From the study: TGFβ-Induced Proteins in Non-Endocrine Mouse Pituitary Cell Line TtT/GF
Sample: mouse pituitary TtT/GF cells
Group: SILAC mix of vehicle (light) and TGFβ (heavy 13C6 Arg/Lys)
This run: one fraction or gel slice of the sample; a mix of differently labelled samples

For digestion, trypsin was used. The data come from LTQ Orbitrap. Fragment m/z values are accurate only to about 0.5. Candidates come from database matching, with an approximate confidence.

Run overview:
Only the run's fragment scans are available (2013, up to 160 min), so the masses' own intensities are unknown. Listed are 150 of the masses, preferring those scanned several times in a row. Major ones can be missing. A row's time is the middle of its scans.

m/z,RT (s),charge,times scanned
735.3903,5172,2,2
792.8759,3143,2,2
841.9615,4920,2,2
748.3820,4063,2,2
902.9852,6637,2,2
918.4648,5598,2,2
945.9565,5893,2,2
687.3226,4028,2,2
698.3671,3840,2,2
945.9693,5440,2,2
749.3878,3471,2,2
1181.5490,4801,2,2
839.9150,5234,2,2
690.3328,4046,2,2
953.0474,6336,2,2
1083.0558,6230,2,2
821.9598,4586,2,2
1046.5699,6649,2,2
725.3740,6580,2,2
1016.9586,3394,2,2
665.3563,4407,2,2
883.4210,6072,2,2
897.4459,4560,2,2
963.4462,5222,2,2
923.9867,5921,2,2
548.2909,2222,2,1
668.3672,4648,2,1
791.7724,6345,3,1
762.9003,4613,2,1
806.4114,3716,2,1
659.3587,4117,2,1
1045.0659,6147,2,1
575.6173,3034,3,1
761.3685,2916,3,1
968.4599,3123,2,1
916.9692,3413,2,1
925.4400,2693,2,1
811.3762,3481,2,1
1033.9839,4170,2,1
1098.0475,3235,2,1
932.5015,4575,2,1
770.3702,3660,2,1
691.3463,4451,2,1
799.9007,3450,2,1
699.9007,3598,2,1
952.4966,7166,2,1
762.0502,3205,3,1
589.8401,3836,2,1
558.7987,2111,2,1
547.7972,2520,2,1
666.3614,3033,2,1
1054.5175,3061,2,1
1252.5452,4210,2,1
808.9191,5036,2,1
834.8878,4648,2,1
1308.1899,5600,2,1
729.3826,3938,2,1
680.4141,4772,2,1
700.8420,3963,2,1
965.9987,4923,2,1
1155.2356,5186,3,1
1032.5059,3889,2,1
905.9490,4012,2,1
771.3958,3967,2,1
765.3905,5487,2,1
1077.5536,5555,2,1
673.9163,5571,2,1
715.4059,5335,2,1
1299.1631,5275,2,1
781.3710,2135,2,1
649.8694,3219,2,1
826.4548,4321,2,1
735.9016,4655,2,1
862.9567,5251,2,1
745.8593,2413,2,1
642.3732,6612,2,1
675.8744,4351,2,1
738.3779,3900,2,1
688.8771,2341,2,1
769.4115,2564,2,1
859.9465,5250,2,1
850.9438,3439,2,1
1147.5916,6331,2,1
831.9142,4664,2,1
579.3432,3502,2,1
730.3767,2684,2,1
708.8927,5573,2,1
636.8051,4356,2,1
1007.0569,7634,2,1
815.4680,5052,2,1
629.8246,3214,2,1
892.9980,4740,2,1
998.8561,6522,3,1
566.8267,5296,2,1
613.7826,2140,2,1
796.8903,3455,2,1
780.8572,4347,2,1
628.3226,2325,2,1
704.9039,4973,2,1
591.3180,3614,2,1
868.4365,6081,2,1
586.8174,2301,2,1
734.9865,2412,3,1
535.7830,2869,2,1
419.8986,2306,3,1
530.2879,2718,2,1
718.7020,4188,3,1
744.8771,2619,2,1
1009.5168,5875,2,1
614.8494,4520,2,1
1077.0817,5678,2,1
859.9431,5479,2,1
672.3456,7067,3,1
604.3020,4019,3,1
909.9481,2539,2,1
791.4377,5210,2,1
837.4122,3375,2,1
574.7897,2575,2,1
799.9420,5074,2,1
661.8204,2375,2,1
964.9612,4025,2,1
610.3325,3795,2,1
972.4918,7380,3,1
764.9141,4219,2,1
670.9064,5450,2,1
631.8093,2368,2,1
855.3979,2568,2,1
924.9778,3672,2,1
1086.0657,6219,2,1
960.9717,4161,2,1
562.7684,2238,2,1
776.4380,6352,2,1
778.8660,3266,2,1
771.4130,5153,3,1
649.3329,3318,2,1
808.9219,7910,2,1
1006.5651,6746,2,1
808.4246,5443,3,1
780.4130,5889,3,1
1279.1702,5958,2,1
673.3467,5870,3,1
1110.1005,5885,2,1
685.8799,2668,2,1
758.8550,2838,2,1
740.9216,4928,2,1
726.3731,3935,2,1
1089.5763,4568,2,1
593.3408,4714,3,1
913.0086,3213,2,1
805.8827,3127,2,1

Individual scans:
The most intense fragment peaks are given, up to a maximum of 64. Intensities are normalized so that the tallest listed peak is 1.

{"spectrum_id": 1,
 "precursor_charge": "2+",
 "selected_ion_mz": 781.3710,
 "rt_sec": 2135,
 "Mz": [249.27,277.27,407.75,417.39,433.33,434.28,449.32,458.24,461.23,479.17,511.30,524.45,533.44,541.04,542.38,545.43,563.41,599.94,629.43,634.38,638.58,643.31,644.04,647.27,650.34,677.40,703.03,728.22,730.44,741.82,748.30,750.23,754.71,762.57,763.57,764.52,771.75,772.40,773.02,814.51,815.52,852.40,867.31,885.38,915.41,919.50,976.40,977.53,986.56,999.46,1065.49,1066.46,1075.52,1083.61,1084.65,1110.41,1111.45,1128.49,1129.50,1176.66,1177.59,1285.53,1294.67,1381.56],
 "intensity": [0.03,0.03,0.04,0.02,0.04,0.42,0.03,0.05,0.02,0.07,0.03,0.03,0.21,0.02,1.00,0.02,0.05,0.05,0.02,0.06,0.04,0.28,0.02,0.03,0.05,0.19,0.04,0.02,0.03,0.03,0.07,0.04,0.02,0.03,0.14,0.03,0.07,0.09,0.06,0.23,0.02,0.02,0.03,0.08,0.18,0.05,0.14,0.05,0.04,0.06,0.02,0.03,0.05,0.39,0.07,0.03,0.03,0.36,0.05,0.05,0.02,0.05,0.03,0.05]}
Fragment ions: 434.28 = y4 | 563.41 = y5 | 677.40 = y6 | 814.51 = y7 | 407.75 = y7++ | 915.41 = y8 | 458.24 = y8++ | 986.56 = y9 | 1083.61 = y10 | 542.38 = y10++ | 599.94 = y11++ | 643.31 = y12++ | 277.27 = b2 | 479.17 = b4 | 647.27 = b6 | 748.30 = b7 | 885.38 = b8 | 999.46 = b9 | 1128.49 = b10 | 1381.56 = b13 | 545.43 = y5-H2O | 1065.49 = y10-H2O | 1066.46 = y10-NH3 | 533.44 = y10-H2O++ | 461.23 = b4-H2O | 629.43 = b6-H2O | 730.44 = b7-H2O | 867.31 = b8-H2O | 1110.41 = b10-H2O | 249.27 = a2 | 772.40 = p-H2O++ | 815.52 = y7 M+1 | 1084.65 = y10 M+1 | 1129.50 = b10 M+1
Candidates: {"FESDPATHNEPGVR[Label:13C(6)]": "confident"}
From: Septin-11 (Septin11, Q8C1B7)

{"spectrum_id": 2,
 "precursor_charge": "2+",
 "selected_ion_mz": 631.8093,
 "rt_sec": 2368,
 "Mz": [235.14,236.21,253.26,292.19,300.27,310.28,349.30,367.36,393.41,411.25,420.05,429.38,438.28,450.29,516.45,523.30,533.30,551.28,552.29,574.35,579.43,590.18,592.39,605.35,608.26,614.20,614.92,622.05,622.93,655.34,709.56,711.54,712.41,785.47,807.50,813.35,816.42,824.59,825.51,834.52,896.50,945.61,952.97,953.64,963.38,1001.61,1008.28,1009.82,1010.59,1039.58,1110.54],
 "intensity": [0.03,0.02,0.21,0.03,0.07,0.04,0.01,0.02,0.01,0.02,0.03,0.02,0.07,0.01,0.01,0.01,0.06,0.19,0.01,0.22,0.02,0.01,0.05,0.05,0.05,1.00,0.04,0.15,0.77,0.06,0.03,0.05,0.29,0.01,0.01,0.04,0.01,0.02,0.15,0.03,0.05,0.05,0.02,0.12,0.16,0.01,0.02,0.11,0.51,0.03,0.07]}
Fragment ions: 300.27 = y2 | 655.34 = y5 | 712.41 = y6 | 825.51 = y7 | 896.50 = y8 | 953.64 = y9 | 1010.59 = y10 | 574.35 = y11++ | 253.26 = b2 | 310.28 = b3 | 438.28 = b5 | 551.28 = b6 | 608.26 = b7 | 834.52 = b9 | 963.38 = b10 | 1110.54 = b11 | 807.50 = y7-H2O | 235.14 = b2-H2O | 292.19 = b3-H2O | 533.30 = b6-H2O | 816.42 = b9-H2O | 945.61 = b10-H2O | 622.93 = p-H2O++ | 552.29 = b6 M+1
Candidates: {"DHGGALGPEEFK[Label:13C(6)]": "confident"}
From: Alpha-actinin-4 (Actn4, P57780)

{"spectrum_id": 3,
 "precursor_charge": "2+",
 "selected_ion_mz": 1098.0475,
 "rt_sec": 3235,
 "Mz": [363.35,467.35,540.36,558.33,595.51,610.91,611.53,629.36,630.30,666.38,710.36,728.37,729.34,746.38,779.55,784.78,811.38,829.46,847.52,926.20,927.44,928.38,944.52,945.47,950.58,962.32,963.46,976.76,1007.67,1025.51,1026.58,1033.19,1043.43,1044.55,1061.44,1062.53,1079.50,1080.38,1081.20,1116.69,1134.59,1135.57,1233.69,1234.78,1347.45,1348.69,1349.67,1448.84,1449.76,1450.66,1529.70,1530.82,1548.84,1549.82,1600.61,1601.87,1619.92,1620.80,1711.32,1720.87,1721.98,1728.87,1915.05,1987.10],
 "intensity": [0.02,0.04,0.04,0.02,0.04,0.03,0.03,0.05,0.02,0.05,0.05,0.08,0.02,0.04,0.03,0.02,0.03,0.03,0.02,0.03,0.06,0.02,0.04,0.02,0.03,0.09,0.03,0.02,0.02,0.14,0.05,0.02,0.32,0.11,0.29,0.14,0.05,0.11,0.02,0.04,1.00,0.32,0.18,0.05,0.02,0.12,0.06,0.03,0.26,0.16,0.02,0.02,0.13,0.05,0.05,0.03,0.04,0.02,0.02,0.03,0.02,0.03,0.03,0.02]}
Fragment ions: 467.35 = y5 | 595.51 = y7 | 666.38 = y8 | 779.55 = y9 | 950.58 = y11 | 1134.59 = y13 | 1233.69 = y14 | 1348.69 = y15 | 1449.76 = y16 | 1548.84 = y17 | 1619.92 = y18 | 1720.87 = y19 | 746.38 = b9 | 847.52 = b10 | 962.32 = b11 | 1061.44 = b12 | 1529.70 = b17 | 1728.87 = b20 | 1915.05 = b22 | 1116.69 = y13-H2O | 1530.82 = y17-H2O | 1601.87 = y18-H2O | 558.33 = b7-H2O | 629.36 = b8-H2O | 728.37 = b9-H2O | 829.46 = b10-H2O | 944.52 = b11-H2O | 1043.43 = b12-H2O | 963.46 = b11 M+1 | 1044.55 = b12-H2O M+1 | 1062.53 = b12 M+1 | 1135.57 = y13 M+1 | 1234.78 = y14 M+1 | 1349.67 = y15 M+1 | 1450.66 = y16 M+1 | 1549.82 = y17 M+1 | 1620.80 = y18 M+1 | 1721.98 = y19 M+1
Candidates: {"SGASTATAVTDVPSGNLAGAGEAGK[Label:13C(6)]": "confident"}
From: Coronin-1B (Coro1b, Q9WUM3)

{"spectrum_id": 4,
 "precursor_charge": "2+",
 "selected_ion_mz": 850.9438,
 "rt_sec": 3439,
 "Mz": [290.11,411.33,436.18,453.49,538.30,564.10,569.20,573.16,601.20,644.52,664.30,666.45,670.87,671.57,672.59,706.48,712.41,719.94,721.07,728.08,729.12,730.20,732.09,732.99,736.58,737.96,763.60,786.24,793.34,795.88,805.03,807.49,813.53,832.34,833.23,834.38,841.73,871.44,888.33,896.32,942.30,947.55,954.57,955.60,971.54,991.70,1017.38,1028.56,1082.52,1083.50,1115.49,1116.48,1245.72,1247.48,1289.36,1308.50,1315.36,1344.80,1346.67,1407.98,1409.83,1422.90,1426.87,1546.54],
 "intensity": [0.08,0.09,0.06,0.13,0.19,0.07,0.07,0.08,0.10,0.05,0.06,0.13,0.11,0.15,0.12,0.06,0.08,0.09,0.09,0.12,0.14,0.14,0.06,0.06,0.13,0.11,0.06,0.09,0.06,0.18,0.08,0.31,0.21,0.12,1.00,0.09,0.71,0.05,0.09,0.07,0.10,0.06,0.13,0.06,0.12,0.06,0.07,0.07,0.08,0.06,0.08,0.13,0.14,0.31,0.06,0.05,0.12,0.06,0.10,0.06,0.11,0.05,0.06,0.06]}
Fragment ions: 538.30 = y5 | 666.45 = y6 | 813.53 = y7 | 1116.48 = y10 | 1245.72 = y11 | 1346.67 = y12 | 737.96 = y13++ | 888.33 = b8 | 729.12 = y13-H2O++ | 871.44 = b8-NH3 | 1017.38 = b9-H2O | 644.52 = a6 | 841.73 = p-H2O++
Candidates: {"LLQTESSEFQGLQSK[Label:13C(6)]": "confident"}
From: Inhibitor of nuclear factor kappa-B kinase-interacting protein (Ikbip, Q9DBZ1)

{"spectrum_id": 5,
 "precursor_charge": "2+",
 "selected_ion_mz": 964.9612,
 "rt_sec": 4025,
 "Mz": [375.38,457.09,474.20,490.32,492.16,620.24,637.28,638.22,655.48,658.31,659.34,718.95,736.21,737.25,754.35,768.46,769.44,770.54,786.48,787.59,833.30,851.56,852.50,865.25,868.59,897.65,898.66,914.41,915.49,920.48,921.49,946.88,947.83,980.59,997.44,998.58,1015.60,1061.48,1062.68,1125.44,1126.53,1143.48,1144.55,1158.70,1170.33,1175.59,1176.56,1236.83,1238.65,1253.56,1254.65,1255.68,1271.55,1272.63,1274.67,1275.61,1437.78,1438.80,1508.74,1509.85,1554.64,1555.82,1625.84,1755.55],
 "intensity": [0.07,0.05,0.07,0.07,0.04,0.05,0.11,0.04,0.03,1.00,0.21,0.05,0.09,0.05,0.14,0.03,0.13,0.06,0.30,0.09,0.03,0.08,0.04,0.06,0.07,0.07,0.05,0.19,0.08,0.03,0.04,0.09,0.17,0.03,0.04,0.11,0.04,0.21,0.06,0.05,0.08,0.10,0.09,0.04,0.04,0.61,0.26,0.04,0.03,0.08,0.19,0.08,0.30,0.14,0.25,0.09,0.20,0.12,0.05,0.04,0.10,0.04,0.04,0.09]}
Fragment ions: 375.38 = y3 | 490.32 = y4 | 658.31 = y6 | 786.48 = y7 | 914.41 = y8 | 1061.48 = y9 | 1175.59 = y10 | 1274.67 = y11 | 1437.78 = y12 | 1508.74 = y13 | 921.49 = y16++ | 492.16 = b5 | 754.35 = b7 | 1015.60 = b9 | 1143.48 = b10 | 1271.55 = b11 | 1554.64 = b14 | 1625.84 = b15 | 768.46 = y7-H2O | 474.20 = b5-H2O | 637.28 = b6-H2O | 736.21 = b7-H2O | 997.44 = b9-H2O | 998.58 = b9-NH3 | 1125.44 = b10-H2O | 1126.53 = b10-NH3 | 1253.56 = b11-H2O | 1254.65 = b11-NH3 | 638.22 = b6-H2O M+1 | 659.34 = y6 M+1 | 737.25 = b7-H2O M+1 | 787.59 = y7 M+1 | 915.49 = y8 M+1 | 1062.68 = y9 M+1 | 1144.55 = b10 M+1 | 1176.56 = y10 M+1 | 1255.68 = b11-NH3 M+1 | 1272.63 = b11 M+1 | 1275.61 = y11 M+1 | 1438.80 = y12 M+1 | 1509.85 = y13 M+1 | 1555.82 = b14 M+1
Candidates: {"SLGYAYVNFQQPADAER": "confident"}
From: Polyadenylate-binding protein 1 (Pabpc1, P29341)

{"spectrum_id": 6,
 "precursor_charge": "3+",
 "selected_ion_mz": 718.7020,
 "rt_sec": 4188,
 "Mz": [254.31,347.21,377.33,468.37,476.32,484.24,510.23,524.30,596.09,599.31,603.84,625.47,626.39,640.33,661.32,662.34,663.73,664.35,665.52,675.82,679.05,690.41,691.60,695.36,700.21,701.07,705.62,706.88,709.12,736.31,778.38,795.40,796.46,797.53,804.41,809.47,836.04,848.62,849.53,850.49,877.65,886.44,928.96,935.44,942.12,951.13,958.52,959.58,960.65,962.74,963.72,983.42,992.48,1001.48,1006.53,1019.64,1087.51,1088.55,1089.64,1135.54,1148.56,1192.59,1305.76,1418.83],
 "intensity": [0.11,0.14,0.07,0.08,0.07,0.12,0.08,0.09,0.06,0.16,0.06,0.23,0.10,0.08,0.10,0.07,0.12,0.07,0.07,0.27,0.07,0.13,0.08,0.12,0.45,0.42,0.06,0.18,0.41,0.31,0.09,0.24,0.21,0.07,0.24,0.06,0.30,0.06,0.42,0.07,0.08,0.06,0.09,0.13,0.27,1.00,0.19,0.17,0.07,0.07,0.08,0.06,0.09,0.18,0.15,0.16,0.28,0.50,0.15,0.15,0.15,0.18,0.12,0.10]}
Fragment ions: 254.31 = y2 | 484.24 = y4 | 599.31 = y5 | 736.31 = y6 | 849.53 = y7 | 1019.64 = y9 | 510.23 = y9++ | 1148.56 = y10 | 690.41 = b6 | 804.41 = b7 | 935.44 = b8 | 468.37 = b8++ | 1006.53 = b9 | 1135.54 = b10 | 1192.59 = b11 | 1305.76 = b12 | 1418.83 = b13 | 778.38 = b14++ | 836.04 = b15++ | 886.44 = b16++ | 951.13 = b17++ | 1001.48 = b18++ | 877.65 = b16-H2O++ | 942.12 = b17-H2O++ | 992.48 = b18-H2O++ | 675.82 = y12++ or y18+++ | 850.49 = y7 M+1
Candidates: {"ER[Label:13C(6)]VEAVNMAEGIIHDTETK[Label:13C(6)]": "confident"}
From: Stress-70 protein, mitochondrial (Hspa9, P38647)

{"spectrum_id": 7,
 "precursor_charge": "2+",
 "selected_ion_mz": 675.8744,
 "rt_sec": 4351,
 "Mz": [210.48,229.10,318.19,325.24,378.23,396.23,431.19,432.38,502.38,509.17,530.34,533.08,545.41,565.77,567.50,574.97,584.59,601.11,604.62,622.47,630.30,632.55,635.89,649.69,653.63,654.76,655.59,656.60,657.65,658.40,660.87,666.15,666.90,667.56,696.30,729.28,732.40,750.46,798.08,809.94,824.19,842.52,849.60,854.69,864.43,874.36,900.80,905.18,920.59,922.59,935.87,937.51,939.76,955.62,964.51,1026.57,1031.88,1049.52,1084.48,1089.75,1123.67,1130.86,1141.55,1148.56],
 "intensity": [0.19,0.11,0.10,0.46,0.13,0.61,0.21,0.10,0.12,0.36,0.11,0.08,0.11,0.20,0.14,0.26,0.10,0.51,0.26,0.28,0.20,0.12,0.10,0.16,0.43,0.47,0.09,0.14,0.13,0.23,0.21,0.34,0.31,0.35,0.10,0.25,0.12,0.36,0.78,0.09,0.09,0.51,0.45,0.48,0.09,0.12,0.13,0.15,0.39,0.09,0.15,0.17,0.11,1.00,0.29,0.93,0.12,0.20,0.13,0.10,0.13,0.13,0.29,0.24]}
Fragment ions: 325.24 = y3 | 396.23 = y4 | 509.17 = y5 | 622.47 = y6 | 750.46 = y7 | 849.60 = y8 | 920.59 = y9 | 1049.52 = y10 | 1148.56 = y11 | 574.97 = y11++ | 431.19 = b4 | 502.38 = b5 | 601.11 = b6 | 729.28 = b7 | 842.52 = b8 | 955.62 = b9 | 1026.57 = b10 | 1141.55 = b11 | 378.23 = y4-H2O | 937.51 = b9-H2O | 1123.67 = b11-H2O
Candidates: {"AMVEAVQLIADGK[Label:13C(6)]": "confident"}
From: Mitochondrial 10-formyltetrahydrofolate dehydrogenase (Aldh1l2, Q8K009)

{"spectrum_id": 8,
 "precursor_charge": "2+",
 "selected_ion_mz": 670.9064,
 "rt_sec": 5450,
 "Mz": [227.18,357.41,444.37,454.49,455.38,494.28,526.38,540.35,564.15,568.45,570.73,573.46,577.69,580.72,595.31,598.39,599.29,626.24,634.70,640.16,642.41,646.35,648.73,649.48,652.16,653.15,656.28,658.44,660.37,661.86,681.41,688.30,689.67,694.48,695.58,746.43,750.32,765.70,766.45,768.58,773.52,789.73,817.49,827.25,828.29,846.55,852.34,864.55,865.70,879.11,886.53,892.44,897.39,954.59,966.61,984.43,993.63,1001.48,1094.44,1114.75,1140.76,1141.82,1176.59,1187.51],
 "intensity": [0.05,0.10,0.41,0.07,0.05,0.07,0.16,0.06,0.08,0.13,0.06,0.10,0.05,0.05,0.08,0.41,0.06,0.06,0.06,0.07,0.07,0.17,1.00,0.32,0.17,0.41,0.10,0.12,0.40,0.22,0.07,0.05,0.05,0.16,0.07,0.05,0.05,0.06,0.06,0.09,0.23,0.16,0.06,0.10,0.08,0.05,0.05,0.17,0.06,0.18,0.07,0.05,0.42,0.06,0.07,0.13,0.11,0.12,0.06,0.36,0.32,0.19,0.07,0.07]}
Fragment ions: 357.41 = y3 | 444.37 = y4 | 573.46 = y5 | 660.37 = y6 | 773.52 = y7 | 886.53 = y8 | 1001.48 = y9 | 1114.75 = y10 | 227.18 = b2 | 568.45 = b5 | 681.41 = b6 | 768.58 = b7 | 897.39 = b8 | 642.41 = y6-H2O | 966.61 = b9-H2O | 1176.59 = b11-H2O | 540.35 = a5 | 984.43 = b9 or y9-NH3 | 661.86 = p-H2O++
Candidates: {"IILDLISESPIK": "confident"}
From: Heterogeneous nuclear ribonucleoprotein K (Hnrnpk, P61979)

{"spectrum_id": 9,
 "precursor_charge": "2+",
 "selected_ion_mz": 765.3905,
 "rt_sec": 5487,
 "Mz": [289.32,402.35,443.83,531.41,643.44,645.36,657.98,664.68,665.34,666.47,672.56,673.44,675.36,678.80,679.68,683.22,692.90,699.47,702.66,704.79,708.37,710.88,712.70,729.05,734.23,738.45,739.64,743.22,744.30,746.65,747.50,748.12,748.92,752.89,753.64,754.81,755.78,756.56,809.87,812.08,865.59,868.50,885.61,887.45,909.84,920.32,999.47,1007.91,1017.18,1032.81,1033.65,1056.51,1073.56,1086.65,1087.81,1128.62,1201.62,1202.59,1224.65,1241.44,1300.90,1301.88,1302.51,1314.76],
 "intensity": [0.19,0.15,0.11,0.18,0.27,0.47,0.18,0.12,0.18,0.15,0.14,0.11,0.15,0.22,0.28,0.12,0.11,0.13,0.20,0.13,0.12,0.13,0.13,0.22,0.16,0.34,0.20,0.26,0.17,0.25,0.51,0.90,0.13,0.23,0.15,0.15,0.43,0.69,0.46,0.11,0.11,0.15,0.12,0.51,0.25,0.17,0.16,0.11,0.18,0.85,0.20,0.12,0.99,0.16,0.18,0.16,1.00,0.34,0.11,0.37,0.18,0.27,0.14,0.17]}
Fragment ions: 289.32 = y2 | 402.35 = y3 | 531.41 = y4 | 645.36 = y5 | 887.45 = y7 | 1073.56 = y8 | 1201.62 = y9 | 1314.76 = y10 | 657.98 = y10++ | 708.37 = y11++ | 643.44 = b5 | 885.61 = b7 | 999.47 = b8 | 1128.62 = b9 | 1056.51 = y8-NH3 | 738.45 = b6-H2O | 868.50 = b7-NH3 | 1224.65 = b10-NH3 | 756.56 = p-H2O++ | 739.64 = b6-H2O M+1 | 1202.59 = y9 M+1
Candidates: {"NTIQWLENELNR": "confident"}
From: Kinesin-1 heavy chain (Kif5b, Q61768)

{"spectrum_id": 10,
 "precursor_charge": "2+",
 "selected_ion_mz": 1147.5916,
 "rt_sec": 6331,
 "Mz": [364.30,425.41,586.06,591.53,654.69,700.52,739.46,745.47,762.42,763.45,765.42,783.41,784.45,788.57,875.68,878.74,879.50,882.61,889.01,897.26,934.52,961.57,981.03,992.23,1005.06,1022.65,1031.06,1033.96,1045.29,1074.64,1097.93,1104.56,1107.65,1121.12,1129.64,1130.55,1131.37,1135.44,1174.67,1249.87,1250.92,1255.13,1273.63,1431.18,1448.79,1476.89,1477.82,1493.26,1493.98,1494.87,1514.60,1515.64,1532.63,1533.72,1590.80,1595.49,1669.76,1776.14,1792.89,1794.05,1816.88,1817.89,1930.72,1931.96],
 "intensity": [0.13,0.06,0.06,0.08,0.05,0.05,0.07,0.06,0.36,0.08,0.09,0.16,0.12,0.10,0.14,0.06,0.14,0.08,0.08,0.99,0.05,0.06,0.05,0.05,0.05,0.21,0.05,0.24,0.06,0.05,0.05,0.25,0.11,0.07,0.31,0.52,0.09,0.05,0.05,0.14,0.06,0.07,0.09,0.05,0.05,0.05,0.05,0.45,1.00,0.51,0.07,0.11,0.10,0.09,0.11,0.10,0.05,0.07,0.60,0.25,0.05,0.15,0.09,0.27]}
Fragment ions: 364.30 = y3 | 591.53 = y5 | 762.42 = y7 | 875.68 = y8 | 1022.65 = y9 | 1249.87 = y11 | 1493.98 = y13 | 1792.89 = y16 | 897.26 = y16++ | 961.57 = y17++ | 1005.06 = y18++ | 1033.96 = y19++ | 700.52 = b7 | 1532.63 = b14 | 1816.88 = b17 | 745.47 = y7-NH3 | 1476.89 = y13-NH3 | 1776.14 = y16-NH3 | 783.41 = b8-H2O | 1515.64 = b14-NH3 | 763.45 = y7 M+1 | 1250.92 = y11 M+1 | 1477.82 = y13-NH3 M+1 | 1494.87 = y13 M+1 | 1533.72 = b14 M+1 | 1794.05 = y16 M+1
Candidates: {"VEGSEPTTPFNLFIGNLNPNK[Label:13C(6)]": "confident"}
From: Nucleolin (Ncl, P09405)

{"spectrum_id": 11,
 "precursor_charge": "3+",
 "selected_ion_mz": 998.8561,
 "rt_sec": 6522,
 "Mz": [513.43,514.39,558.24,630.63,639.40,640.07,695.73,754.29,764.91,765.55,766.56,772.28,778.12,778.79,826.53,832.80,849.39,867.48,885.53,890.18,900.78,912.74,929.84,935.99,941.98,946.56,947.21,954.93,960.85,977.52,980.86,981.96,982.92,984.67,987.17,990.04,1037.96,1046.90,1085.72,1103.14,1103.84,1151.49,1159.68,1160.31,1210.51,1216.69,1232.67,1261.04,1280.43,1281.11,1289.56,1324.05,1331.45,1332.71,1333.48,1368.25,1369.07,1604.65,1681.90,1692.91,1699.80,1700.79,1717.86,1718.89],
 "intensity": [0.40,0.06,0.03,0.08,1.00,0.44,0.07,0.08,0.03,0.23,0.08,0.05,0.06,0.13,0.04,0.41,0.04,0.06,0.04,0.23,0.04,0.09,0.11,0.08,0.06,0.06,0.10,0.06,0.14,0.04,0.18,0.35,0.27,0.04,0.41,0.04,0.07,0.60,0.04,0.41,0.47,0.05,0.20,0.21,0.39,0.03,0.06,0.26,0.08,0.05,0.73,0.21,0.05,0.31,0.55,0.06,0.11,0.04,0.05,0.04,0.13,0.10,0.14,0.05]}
Fragment ions: 513.43 = y4 | 826.53 = y7 | 639.40 = y11++ | 832.80 = y14++ | 890.18 = y15++ | 946.56 = y16++ | 981.96 = y17++ | 1046.90 = y18++ | 1103.14 = y19++ | 1159.68 = y20++ | 1210.51 = y21++ | 1261.04 = y22++ | 1289.56 = y23++ | 1332.71 = y24++ | 1368.25 = y25++ | 912.74 = y25+++ | 960.85 = y27+++ | 1216.69 = b13 | 1604.65 = b16 | 1717.86 = b17 | 1280.43 = y23-H2O++ | 1324.05 = y24-H2O++ | 558.24 = b7-H2O | 772.28 = b9-H2O | 885.53 = b10-H2O | 1699.80 = b17-H2O | 1232.67 = b24-H2O++ | 514.39 = y4 M+1 | 1700.79 = b17-H2O M+1 | 1718.89 = b17 M+1
Candidates: {"DGSASGTTLLEALDC[Carbamidomethyl]ILPPTRPTDKPLR": "confident"}
From: Elongation factor 1-alpha 1 (Eef1a1, P10126)

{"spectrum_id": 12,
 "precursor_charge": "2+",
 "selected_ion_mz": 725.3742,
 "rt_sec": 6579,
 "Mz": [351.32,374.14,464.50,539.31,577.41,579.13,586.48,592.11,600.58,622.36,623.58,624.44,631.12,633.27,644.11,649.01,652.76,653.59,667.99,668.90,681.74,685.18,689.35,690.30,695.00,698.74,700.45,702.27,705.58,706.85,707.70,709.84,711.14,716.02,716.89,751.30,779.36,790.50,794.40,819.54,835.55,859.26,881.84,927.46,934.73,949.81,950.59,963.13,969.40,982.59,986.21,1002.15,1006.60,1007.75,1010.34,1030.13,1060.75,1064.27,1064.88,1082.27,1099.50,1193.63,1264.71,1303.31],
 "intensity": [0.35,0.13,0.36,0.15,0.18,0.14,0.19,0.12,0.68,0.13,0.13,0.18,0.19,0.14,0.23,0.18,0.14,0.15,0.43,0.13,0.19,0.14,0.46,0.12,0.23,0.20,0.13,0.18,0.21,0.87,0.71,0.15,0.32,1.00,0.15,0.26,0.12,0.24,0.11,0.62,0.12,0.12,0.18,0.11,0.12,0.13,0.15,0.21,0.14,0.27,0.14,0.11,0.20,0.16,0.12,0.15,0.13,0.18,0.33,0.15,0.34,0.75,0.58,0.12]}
Fragment ions: 351.32 = y3 | 464.50 = y4 | 577.41 = y5 | 819.54 = y7 | 950.59 = y8 | 1064.88 = y9 | 1193.63 = y10 | 1264.71 = y11 | 631.12 = b6 | 1099.50 = b10 | 969.40 = b9-NH3 | 716.02 = p-H2O++
Candidates: {"NAAENMLEILGFK": "confident"}
From: Double-stranded RNA-binding protein Staufen homolog 1 (Stau1, Q9Z108)

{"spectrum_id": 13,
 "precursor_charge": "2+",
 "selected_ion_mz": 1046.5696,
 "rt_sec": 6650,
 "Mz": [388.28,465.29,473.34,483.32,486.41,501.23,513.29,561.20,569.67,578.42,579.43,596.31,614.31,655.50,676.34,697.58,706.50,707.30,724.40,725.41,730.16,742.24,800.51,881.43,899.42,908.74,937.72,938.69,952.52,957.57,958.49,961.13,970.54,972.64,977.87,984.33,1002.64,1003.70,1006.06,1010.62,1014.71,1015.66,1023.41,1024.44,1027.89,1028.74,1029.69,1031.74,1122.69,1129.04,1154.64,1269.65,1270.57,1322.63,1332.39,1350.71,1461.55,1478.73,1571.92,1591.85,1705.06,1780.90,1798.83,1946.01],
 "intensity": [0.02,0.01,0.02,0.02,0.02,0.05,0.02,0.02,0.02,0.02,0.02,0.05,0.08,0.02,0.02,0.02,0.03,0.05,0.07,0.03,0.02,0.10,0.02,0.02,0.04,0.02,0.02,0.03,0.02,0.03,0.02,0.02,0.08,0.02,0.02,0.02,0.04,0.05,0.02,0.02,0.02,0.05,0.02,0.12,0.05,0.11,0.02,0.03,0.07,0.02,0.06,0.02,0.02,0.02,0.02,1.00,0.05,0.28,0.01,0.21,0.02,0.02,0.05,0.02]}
Fragment ions: 899.42 = y7 | 970.54 = y8 | 1154.64 = y10 | 1350.71 = y12 | 1478.73 = y13 | 1591.85 = y14 | 501.23 = b5 | 614.31 = b6 | 742.24 = b7 | 938.69 = b9 | 1122.69 = b11 | 1322.63 = b13 | 1798.83 = b17 | 1946.01 = b18 | 881.43 = y7-H2O | 1024.44 = y9-NH3 | 483.32 = b5-H2O | 596.31 = b6-H2O | 724.40 = b7-H2O | 1780.90 = b17-H2O
Candidates: {"TSQAILQPVLAAEDFTIFK": "confident"}
From: Cilia- and flagella-associated protein 36 (Cfap36, Q8C6E0)

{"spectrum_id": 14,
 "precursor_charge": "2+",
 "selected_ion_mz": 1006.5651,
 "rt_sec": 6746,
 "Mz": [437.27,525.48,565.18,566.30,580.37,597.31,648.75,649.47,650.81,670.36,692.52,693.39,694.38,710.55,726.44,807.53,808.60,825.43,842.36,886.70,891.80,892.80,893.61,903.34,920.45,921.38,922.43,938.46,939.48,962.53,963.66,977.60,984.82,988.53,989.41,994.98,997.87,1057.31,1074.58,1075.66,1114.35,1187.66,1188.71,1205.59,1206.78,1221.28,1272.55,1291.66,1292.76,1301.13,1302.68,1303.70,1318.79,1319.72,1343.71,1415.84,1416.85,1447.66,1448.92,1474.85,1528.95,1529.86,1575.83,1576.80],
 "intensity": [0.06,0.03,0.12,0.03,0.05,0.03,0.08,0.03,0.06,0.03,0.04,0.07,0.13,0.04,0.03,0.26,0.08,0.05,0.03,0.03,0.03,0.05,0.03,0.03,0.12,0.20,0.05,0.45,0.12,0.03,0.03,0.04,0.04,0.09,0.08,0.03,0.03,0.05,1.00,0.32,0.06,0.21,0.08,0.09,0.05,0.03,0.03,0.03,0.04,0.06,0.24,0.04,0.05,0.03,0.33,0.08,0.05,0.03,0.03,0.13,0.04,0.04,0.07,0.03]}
Fragment ions: 437.27 = y4 | 565.18 = y6 | 694.38 = y7 | 977.60 = y10 | 1074.58 = y11 | 1187.66 = y12 | 1302.68 = y13 | 1415.84 = y14 | 1528.95 = y15 | 597.31 = b6 | 825.43 = b8 | 938.46 = b9 | 1205.59 = b12 | 1318.79 = b13 | 1447.66 = b14 | 1575.83 = b16 | 580.37 = b6-NH3 | 692.52 = b7-H2O | 693.39 = b7-NH3 | 921.38 = b9-NH3 | 807.53 = y8 or b8-H2O | 920.45 = y9 or b9-H2O | 566.30 = y6 M+1 | 922.43 = b9-NH3 M+1 | 939.48 = b9 M+1 | 1075.66 = y11 M+1 | 1188.71 = y12 M+1 | 1206.78 = b12 M+1 | 1303.70 = y13 M+1 | 1319.72 = b13 M+1 | 1416.85 = y14 M+1 | 1529.86 = y15 M+1 | 1576.80 = b16 M+1
Candidates: {"GANIQLLDLPGIIEGAAQGR[Label:13C(6)]": "confident"}
From: Developmentally-regulated GTP-binding protein 2 (Drg2, Q9QXB9)

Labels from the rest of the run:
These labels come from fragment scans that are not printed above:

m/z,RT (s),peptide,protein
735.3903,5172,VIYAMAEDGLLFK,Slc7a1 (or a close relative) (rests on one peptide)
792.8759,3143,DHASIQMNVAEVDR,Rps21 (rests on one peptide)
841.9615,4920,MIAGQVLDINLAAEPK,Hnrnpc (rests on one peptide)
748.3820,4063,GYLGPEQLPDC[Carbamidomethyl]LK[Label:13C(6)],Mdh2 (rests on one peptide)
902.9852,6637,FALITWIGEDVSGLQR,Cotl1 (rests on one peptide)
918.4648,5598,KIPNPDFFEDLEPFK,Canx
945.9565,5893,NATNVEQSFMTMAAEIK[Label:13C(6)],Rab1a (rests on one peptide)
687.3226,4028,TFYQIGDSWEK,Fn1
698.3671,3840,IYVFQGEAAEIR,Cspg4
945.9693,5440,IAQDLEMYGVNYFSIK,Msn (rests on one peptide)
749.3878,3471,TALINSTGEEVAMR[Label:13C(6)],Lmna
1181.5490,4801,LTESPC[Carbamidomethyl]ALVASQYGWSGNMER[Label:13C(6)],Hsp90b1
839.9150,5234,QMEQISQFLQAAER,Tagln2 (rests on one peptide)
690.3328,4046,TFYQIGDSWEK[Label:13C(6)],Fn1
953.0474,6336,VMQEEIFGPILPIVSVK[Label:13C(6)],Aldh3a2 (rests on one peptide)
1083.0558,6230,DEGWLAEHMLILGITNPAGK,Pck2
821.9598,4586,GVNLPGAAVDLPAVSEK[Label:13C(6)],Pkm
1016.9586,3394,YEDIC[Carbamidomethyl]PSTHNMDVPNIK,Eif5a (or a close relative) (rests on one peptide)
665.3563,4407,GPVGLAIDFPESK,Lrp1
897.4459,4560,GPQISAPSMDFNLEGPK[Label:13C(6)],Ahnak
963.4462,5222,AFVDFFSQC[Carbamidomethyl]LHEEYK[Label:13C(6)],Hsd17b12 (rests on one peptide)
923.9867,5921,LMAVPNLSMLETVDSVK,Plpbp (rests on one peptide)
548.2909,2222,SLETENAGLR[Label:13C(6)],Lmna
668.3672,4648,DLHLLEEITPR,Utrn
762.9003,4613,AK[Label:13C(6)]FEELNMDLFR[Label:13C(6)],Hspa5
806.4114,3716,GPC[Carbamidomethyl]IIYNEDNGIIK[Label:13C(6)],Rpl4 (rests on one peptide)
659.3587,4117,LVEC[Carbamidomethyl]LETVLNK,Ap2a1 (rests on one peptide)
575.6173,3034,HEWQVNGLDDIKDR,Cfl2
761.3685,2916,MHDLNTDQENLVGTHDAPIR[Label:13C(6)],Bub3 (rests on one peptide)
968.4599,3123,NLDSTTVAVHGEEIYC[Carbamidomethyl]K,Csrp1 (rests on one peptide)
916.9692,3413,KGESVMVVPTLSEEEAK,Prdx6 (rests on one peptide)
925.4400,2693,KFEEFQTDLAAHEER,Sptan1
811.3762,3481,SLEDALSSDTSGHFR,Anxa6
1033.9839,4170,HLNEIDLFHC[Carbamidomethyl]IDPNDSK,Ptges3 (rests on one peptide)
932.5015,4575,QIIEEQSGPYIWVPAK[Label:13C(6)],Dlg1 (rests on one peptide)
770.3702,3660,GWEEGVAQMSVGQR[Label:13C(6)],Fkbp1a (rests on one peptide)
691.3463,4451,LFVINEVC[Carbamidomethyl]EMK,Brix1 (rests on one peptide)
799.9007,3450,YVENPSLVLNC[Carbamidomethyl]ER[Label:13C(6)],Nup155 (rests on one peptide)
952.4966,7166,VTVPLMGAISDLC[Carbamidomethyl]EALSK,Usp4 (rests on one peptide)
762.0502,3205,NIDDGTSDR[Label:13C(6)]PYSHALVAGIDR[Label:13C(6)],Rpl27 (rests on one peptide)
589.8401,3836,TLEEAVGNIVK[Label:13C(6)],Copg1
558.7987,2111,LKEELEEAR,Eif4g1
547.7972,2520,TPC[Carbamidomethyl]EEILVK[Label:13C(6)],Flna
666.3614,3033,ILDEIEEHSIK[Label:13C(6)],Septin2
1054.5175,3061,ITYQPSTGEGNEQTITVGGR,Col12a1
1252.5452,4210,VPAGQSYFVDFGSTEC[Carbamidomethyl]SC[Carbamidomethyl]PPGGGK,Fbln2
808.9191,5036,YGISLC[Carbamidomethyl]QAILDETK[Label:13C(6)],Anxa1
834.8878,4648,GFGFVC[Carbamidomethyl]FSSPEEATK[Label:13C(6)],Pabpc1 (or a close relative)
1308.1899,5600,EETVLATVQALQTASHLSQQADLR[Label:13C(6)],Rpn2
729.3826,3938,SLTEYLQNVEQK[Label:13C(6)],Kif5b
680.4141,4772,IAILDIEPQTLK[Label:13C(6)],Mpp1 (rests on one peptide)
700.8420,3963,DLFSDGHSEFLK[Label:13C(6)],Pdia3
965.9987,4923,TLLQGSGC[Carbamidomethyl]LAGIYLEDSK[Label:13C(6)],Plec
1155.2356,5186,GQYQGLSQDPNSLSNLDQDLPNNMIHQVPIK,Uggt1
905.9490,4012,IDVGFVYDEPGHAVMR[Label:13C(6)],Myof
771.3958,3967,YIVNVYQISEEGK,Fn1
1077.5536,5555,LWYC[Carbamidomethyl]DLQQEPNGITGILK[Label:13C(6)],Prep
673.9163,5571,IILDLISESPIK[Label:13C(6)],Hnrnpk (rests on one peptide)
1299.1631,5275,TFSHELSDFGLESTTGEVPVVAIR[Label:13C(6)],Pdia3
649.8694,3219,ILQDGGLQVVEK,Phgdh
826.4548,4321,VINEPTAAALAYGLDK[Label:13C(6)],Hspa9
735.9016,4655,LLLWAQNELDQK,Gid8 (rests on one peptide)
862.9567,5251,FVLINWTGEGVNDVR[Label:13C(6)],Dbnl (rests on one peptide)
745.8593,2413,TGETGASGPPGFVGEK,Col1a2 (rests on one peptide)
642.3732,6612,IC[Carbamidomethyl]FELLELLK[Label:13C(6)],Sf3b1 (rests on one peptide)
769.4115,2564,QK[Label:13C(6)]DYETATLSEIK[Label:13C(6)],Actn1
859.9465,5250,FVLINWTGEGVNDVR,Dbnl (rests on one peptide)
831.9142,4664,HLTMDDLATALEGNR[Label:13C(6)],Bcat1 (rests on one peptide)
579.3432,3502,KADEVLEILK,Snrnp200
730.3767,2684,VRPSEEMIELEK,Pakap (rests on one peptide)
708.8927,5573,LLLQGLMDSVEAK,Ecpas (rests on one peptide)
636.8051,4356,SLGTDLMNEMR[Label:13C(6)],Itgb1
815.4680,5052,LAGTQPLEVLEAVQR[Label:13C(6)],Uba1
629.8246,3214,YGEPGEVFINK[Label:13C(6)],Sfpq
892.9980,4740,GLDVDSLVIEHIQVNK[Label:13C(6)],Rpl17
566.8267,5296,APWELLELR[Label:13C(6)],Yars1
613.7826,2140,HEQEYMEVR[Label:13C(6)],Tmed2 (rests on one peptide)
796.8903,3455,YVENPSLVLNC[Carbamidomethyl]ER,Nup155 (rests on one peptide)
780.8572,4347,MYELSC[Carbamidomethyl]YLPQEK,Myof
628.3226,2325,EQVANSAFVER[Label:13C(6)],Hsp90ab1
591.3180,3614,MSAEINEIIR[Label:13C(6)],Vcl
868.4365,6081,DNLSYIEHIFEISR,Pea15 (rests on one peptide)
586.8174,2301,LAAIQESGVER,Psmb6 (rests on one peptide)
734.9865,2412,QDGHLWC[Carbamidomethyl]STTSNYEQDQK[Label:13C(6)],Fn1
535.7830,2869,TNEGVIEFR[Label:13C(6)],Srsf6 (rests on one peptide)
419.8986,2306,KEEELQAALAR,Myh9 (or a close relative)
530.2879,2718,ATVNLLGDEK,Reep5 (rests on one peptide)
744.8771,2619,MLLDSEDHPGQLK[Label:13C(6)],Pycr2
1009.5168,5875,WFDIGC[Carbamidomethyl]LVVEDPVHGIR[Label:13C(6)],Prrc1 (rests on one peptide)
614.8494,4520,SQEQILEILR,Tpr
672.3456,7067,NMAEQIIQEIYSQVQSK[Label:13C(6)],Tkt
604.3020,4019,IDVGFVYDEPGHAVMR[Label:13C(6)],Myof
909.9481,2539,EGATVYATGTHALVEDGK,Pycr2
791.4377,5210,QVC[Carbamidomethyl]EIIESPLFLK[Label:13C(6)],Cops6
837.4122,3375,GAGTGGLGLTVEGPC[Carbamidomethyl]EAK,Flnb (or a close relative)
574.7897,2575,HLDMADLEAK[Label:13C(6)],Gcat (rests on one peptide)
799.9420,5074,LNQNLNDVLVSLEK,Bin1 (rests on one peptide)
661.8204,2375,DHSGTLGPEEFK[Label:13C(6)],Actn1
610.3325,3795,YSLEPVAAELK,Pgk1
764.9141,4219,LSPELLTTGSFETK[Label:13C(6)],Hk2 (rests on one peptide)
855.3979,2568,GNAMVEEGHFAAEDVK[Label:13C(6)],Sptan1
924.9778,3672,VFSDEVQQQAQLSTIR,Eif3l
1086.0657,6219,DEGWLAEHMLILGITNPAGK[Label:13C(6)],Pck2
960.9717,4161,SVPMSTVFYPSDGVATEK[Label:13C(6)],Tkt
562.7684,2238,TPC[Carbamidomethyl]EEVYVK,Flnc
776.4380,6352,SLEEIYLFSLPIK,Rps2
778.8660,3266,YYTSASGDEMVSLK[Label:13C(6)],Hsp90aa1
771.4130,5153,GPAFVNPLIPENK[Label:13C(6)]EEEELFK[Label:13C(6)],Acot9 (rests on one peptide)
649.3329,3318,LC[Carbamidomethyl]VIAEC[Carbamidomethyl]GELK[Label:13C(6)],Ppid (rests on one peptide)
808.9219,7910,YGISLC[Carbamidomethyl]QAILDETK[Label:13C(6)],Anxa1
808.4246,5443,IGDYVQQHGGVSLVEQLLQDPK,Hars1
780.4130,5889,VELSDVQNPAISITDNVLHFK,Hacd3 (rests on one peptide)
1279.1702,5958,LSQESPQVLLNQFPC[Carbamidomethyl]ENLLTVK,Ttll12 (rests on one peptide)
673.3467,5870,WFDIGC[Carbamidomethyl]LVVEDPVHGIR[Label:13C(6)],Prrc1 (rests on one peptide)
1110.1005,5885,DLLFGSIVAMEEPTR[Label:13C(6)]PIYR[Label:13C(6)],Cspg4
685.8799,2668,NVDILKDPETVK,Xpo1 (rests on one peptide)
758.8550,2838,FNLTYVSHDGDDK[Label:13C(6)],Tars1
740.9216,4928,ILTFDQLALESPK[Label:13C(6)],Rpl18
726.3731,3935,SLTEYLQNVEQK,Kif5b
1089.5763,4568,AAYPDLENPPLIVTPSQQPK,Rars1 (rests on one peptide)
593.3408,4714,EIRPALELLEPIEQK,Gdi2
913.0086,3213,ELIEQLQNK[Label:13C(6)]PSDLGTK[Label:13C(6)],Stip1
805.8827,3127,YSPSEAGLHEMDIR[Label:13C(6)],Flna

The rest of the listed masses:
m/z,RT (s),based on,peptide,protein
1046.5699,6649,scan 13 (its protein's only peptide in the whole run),TSQAILQPVLAAEDFTIFK,Cfap36 (rests on one peptide)
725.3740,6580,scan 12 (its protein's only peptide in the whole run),NAAENMLEILGFK,Stau1 (rests on one peptide)
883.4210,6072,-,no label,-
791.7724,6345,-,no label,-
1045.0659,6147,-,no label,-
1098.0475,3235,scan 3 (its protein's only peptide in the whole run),SGASTATAVTDVPSGNLAGAGEAGK[Label:13C(6)],Coro1b (rests on one peptide)
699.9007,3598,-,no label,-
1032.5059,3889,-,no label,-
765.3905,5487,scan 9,NTIQWLENELNR,Kif5b
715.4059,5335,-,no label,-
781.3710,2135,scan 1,FESDPATHNEPGVR[Label:13C(6)],Septin11
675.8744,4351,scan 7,AMVEAVQLIADGK[Label:13C(6)],Aldh1l2
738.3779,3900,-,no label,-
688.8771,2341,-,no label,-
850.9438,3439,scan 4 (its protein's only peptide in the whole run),LLQTESSEFQGLQSK[Label:13C(6)],Ikbip (rests on one peptide)
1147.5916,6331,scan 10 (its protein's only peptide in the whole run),VEGSEPTTPFNLFIGNLNPNK[Label:13C(6)],Ncl (rests on one peptide)
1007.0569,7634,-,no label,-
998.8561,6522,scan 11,DGSASGTTLLEALDC[Carbamidomethyl]ILPPTRPTDKPLR,Eef1a1
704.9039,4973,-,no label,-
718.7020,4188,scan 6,ER[Label:13C(6)]VEAVNMAEGIIHDTETK[Label:13C(6)],Hspa9
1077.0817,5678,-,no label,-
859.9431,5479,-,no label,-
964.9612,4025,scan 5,SLGYAYVNFQQPADAER,Pabpc1
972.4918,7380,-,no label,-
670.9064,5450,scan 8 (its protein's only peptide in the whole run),IILDLISESPIK,Hnrnpk (rests on one peptide)
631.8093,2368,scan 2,DHGGALGPEEFK[Label:13C(6)],Actn4
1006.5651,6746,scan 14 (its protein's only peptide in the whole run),GANIQLLDLPGIIEGAAQGR[Label:13C(6)],Drg2 (rests on one peptide)

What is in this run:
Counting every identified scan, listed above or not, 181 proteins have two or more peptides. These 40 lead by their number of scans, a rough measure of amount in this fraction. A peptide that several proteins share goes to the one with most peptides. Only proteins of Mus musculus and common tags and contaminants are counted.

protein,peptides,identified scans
"Vimentin (Vim, P20152)",5,89
"Plectin (Plec, Q9QXS1)",18,34
"Actin, cytoplasmic 2 (Actg1, P63260) (or a close relative)",6,28
"Fibronectin (Fn1, P11276)",10,24
"Pyruvate kinase PKM (Pkm, P52480)",4,22
"Alpha-enolase (Eno1, P17182)",3,22
"Talin-1 (Tln1, P26039)",13,19
"Filamin-A (Flna, Q8BTM8)",11,19
"Endoplasmic reticulum chaperone BiP (Hspa5, P20029)",8,19
"Myosin-9 (Myh9, Q8VDD5)",8,18
"Filamin-B (Flnb, Q80X90)",9,11
"Heat shock cognate 71 kDa protein (Hspa8, P63017)",3,11
"AHNAK nucleoprotein (Ahnak, E9Q616)",6,10
"Bifunctional glutamate/proline--tRNA ligase (Eprs1, Q8CGC7)",5,10
"Spectrin alpha chain, non-erythrocytic 1 (Sptan1, P16546)",6,9
"Prolow-density lipoprotein receptor-related protein 1 (Lrp1, Q91ZX7)",4,9
"Endoplasmin (Hsp90b1, P08113)",2,9
"60 kDa heat shock protein, mitochondrial (Hspd1, P63038)",5,8
"Ras GTPase-activating-like protein IQGAP1 (Iqgap1, Q9JKF1)",5,8
"Clathrin heavy chain 1 (Cltc, Q68FD5)",4,8
"Calnexin (Canx, P35564)",3,8
"Elongation factor 1-alpha 1 (Eef1a1, P10126)",3,8
"Alpha-actinin-4 (Actn4, P57780)",6,7
"Stress-70 protein, mitochondrial (Hspa9, P38647)",5,7
"Ribosome-binding protein 1 (Rrbp1, Q99PL5)",5,7
"Gelsolin (Gsn, P13020)",4,7
"Annexin A6 (Anxa6, P14824)",4,7
"Ras-related protein Rab-2A (Rab2a, P53994)",3,7
"Threonine--tRNA ligase 1, cytoplasmic (Tars1, Q9D0R2)",3,7
"Elongation factor 2 (Eef2, P58252)",2,7
"Annexin A2 (Anxa2, P07356)",2,7
"Glucose-6-phosphate isomerase (Gpi, P06745)",2,7
"T-complex protein 1 subunit theta (Cct8, P42932)",5,6
"Fibulin-2 (Fbln2, P37889)",4,6
"Protein disulfide-isomerase A3 (Pdia3, P27773)",4,6
"14-3-3 protein beta/alpha (Ywhab, Q9CQV8)",4,6
"Heat shock protein HSP 90-beta (Hsp90ab1, P11499)",4,6
"Alpha-actinin-1 (Actn1, Q7TPR4)",4,6
"Fatty acid synthase (Fasn, P19096)",4,6
"Transitional endoplasmic reticulum ATPase (Vcp, Q01853)",4,6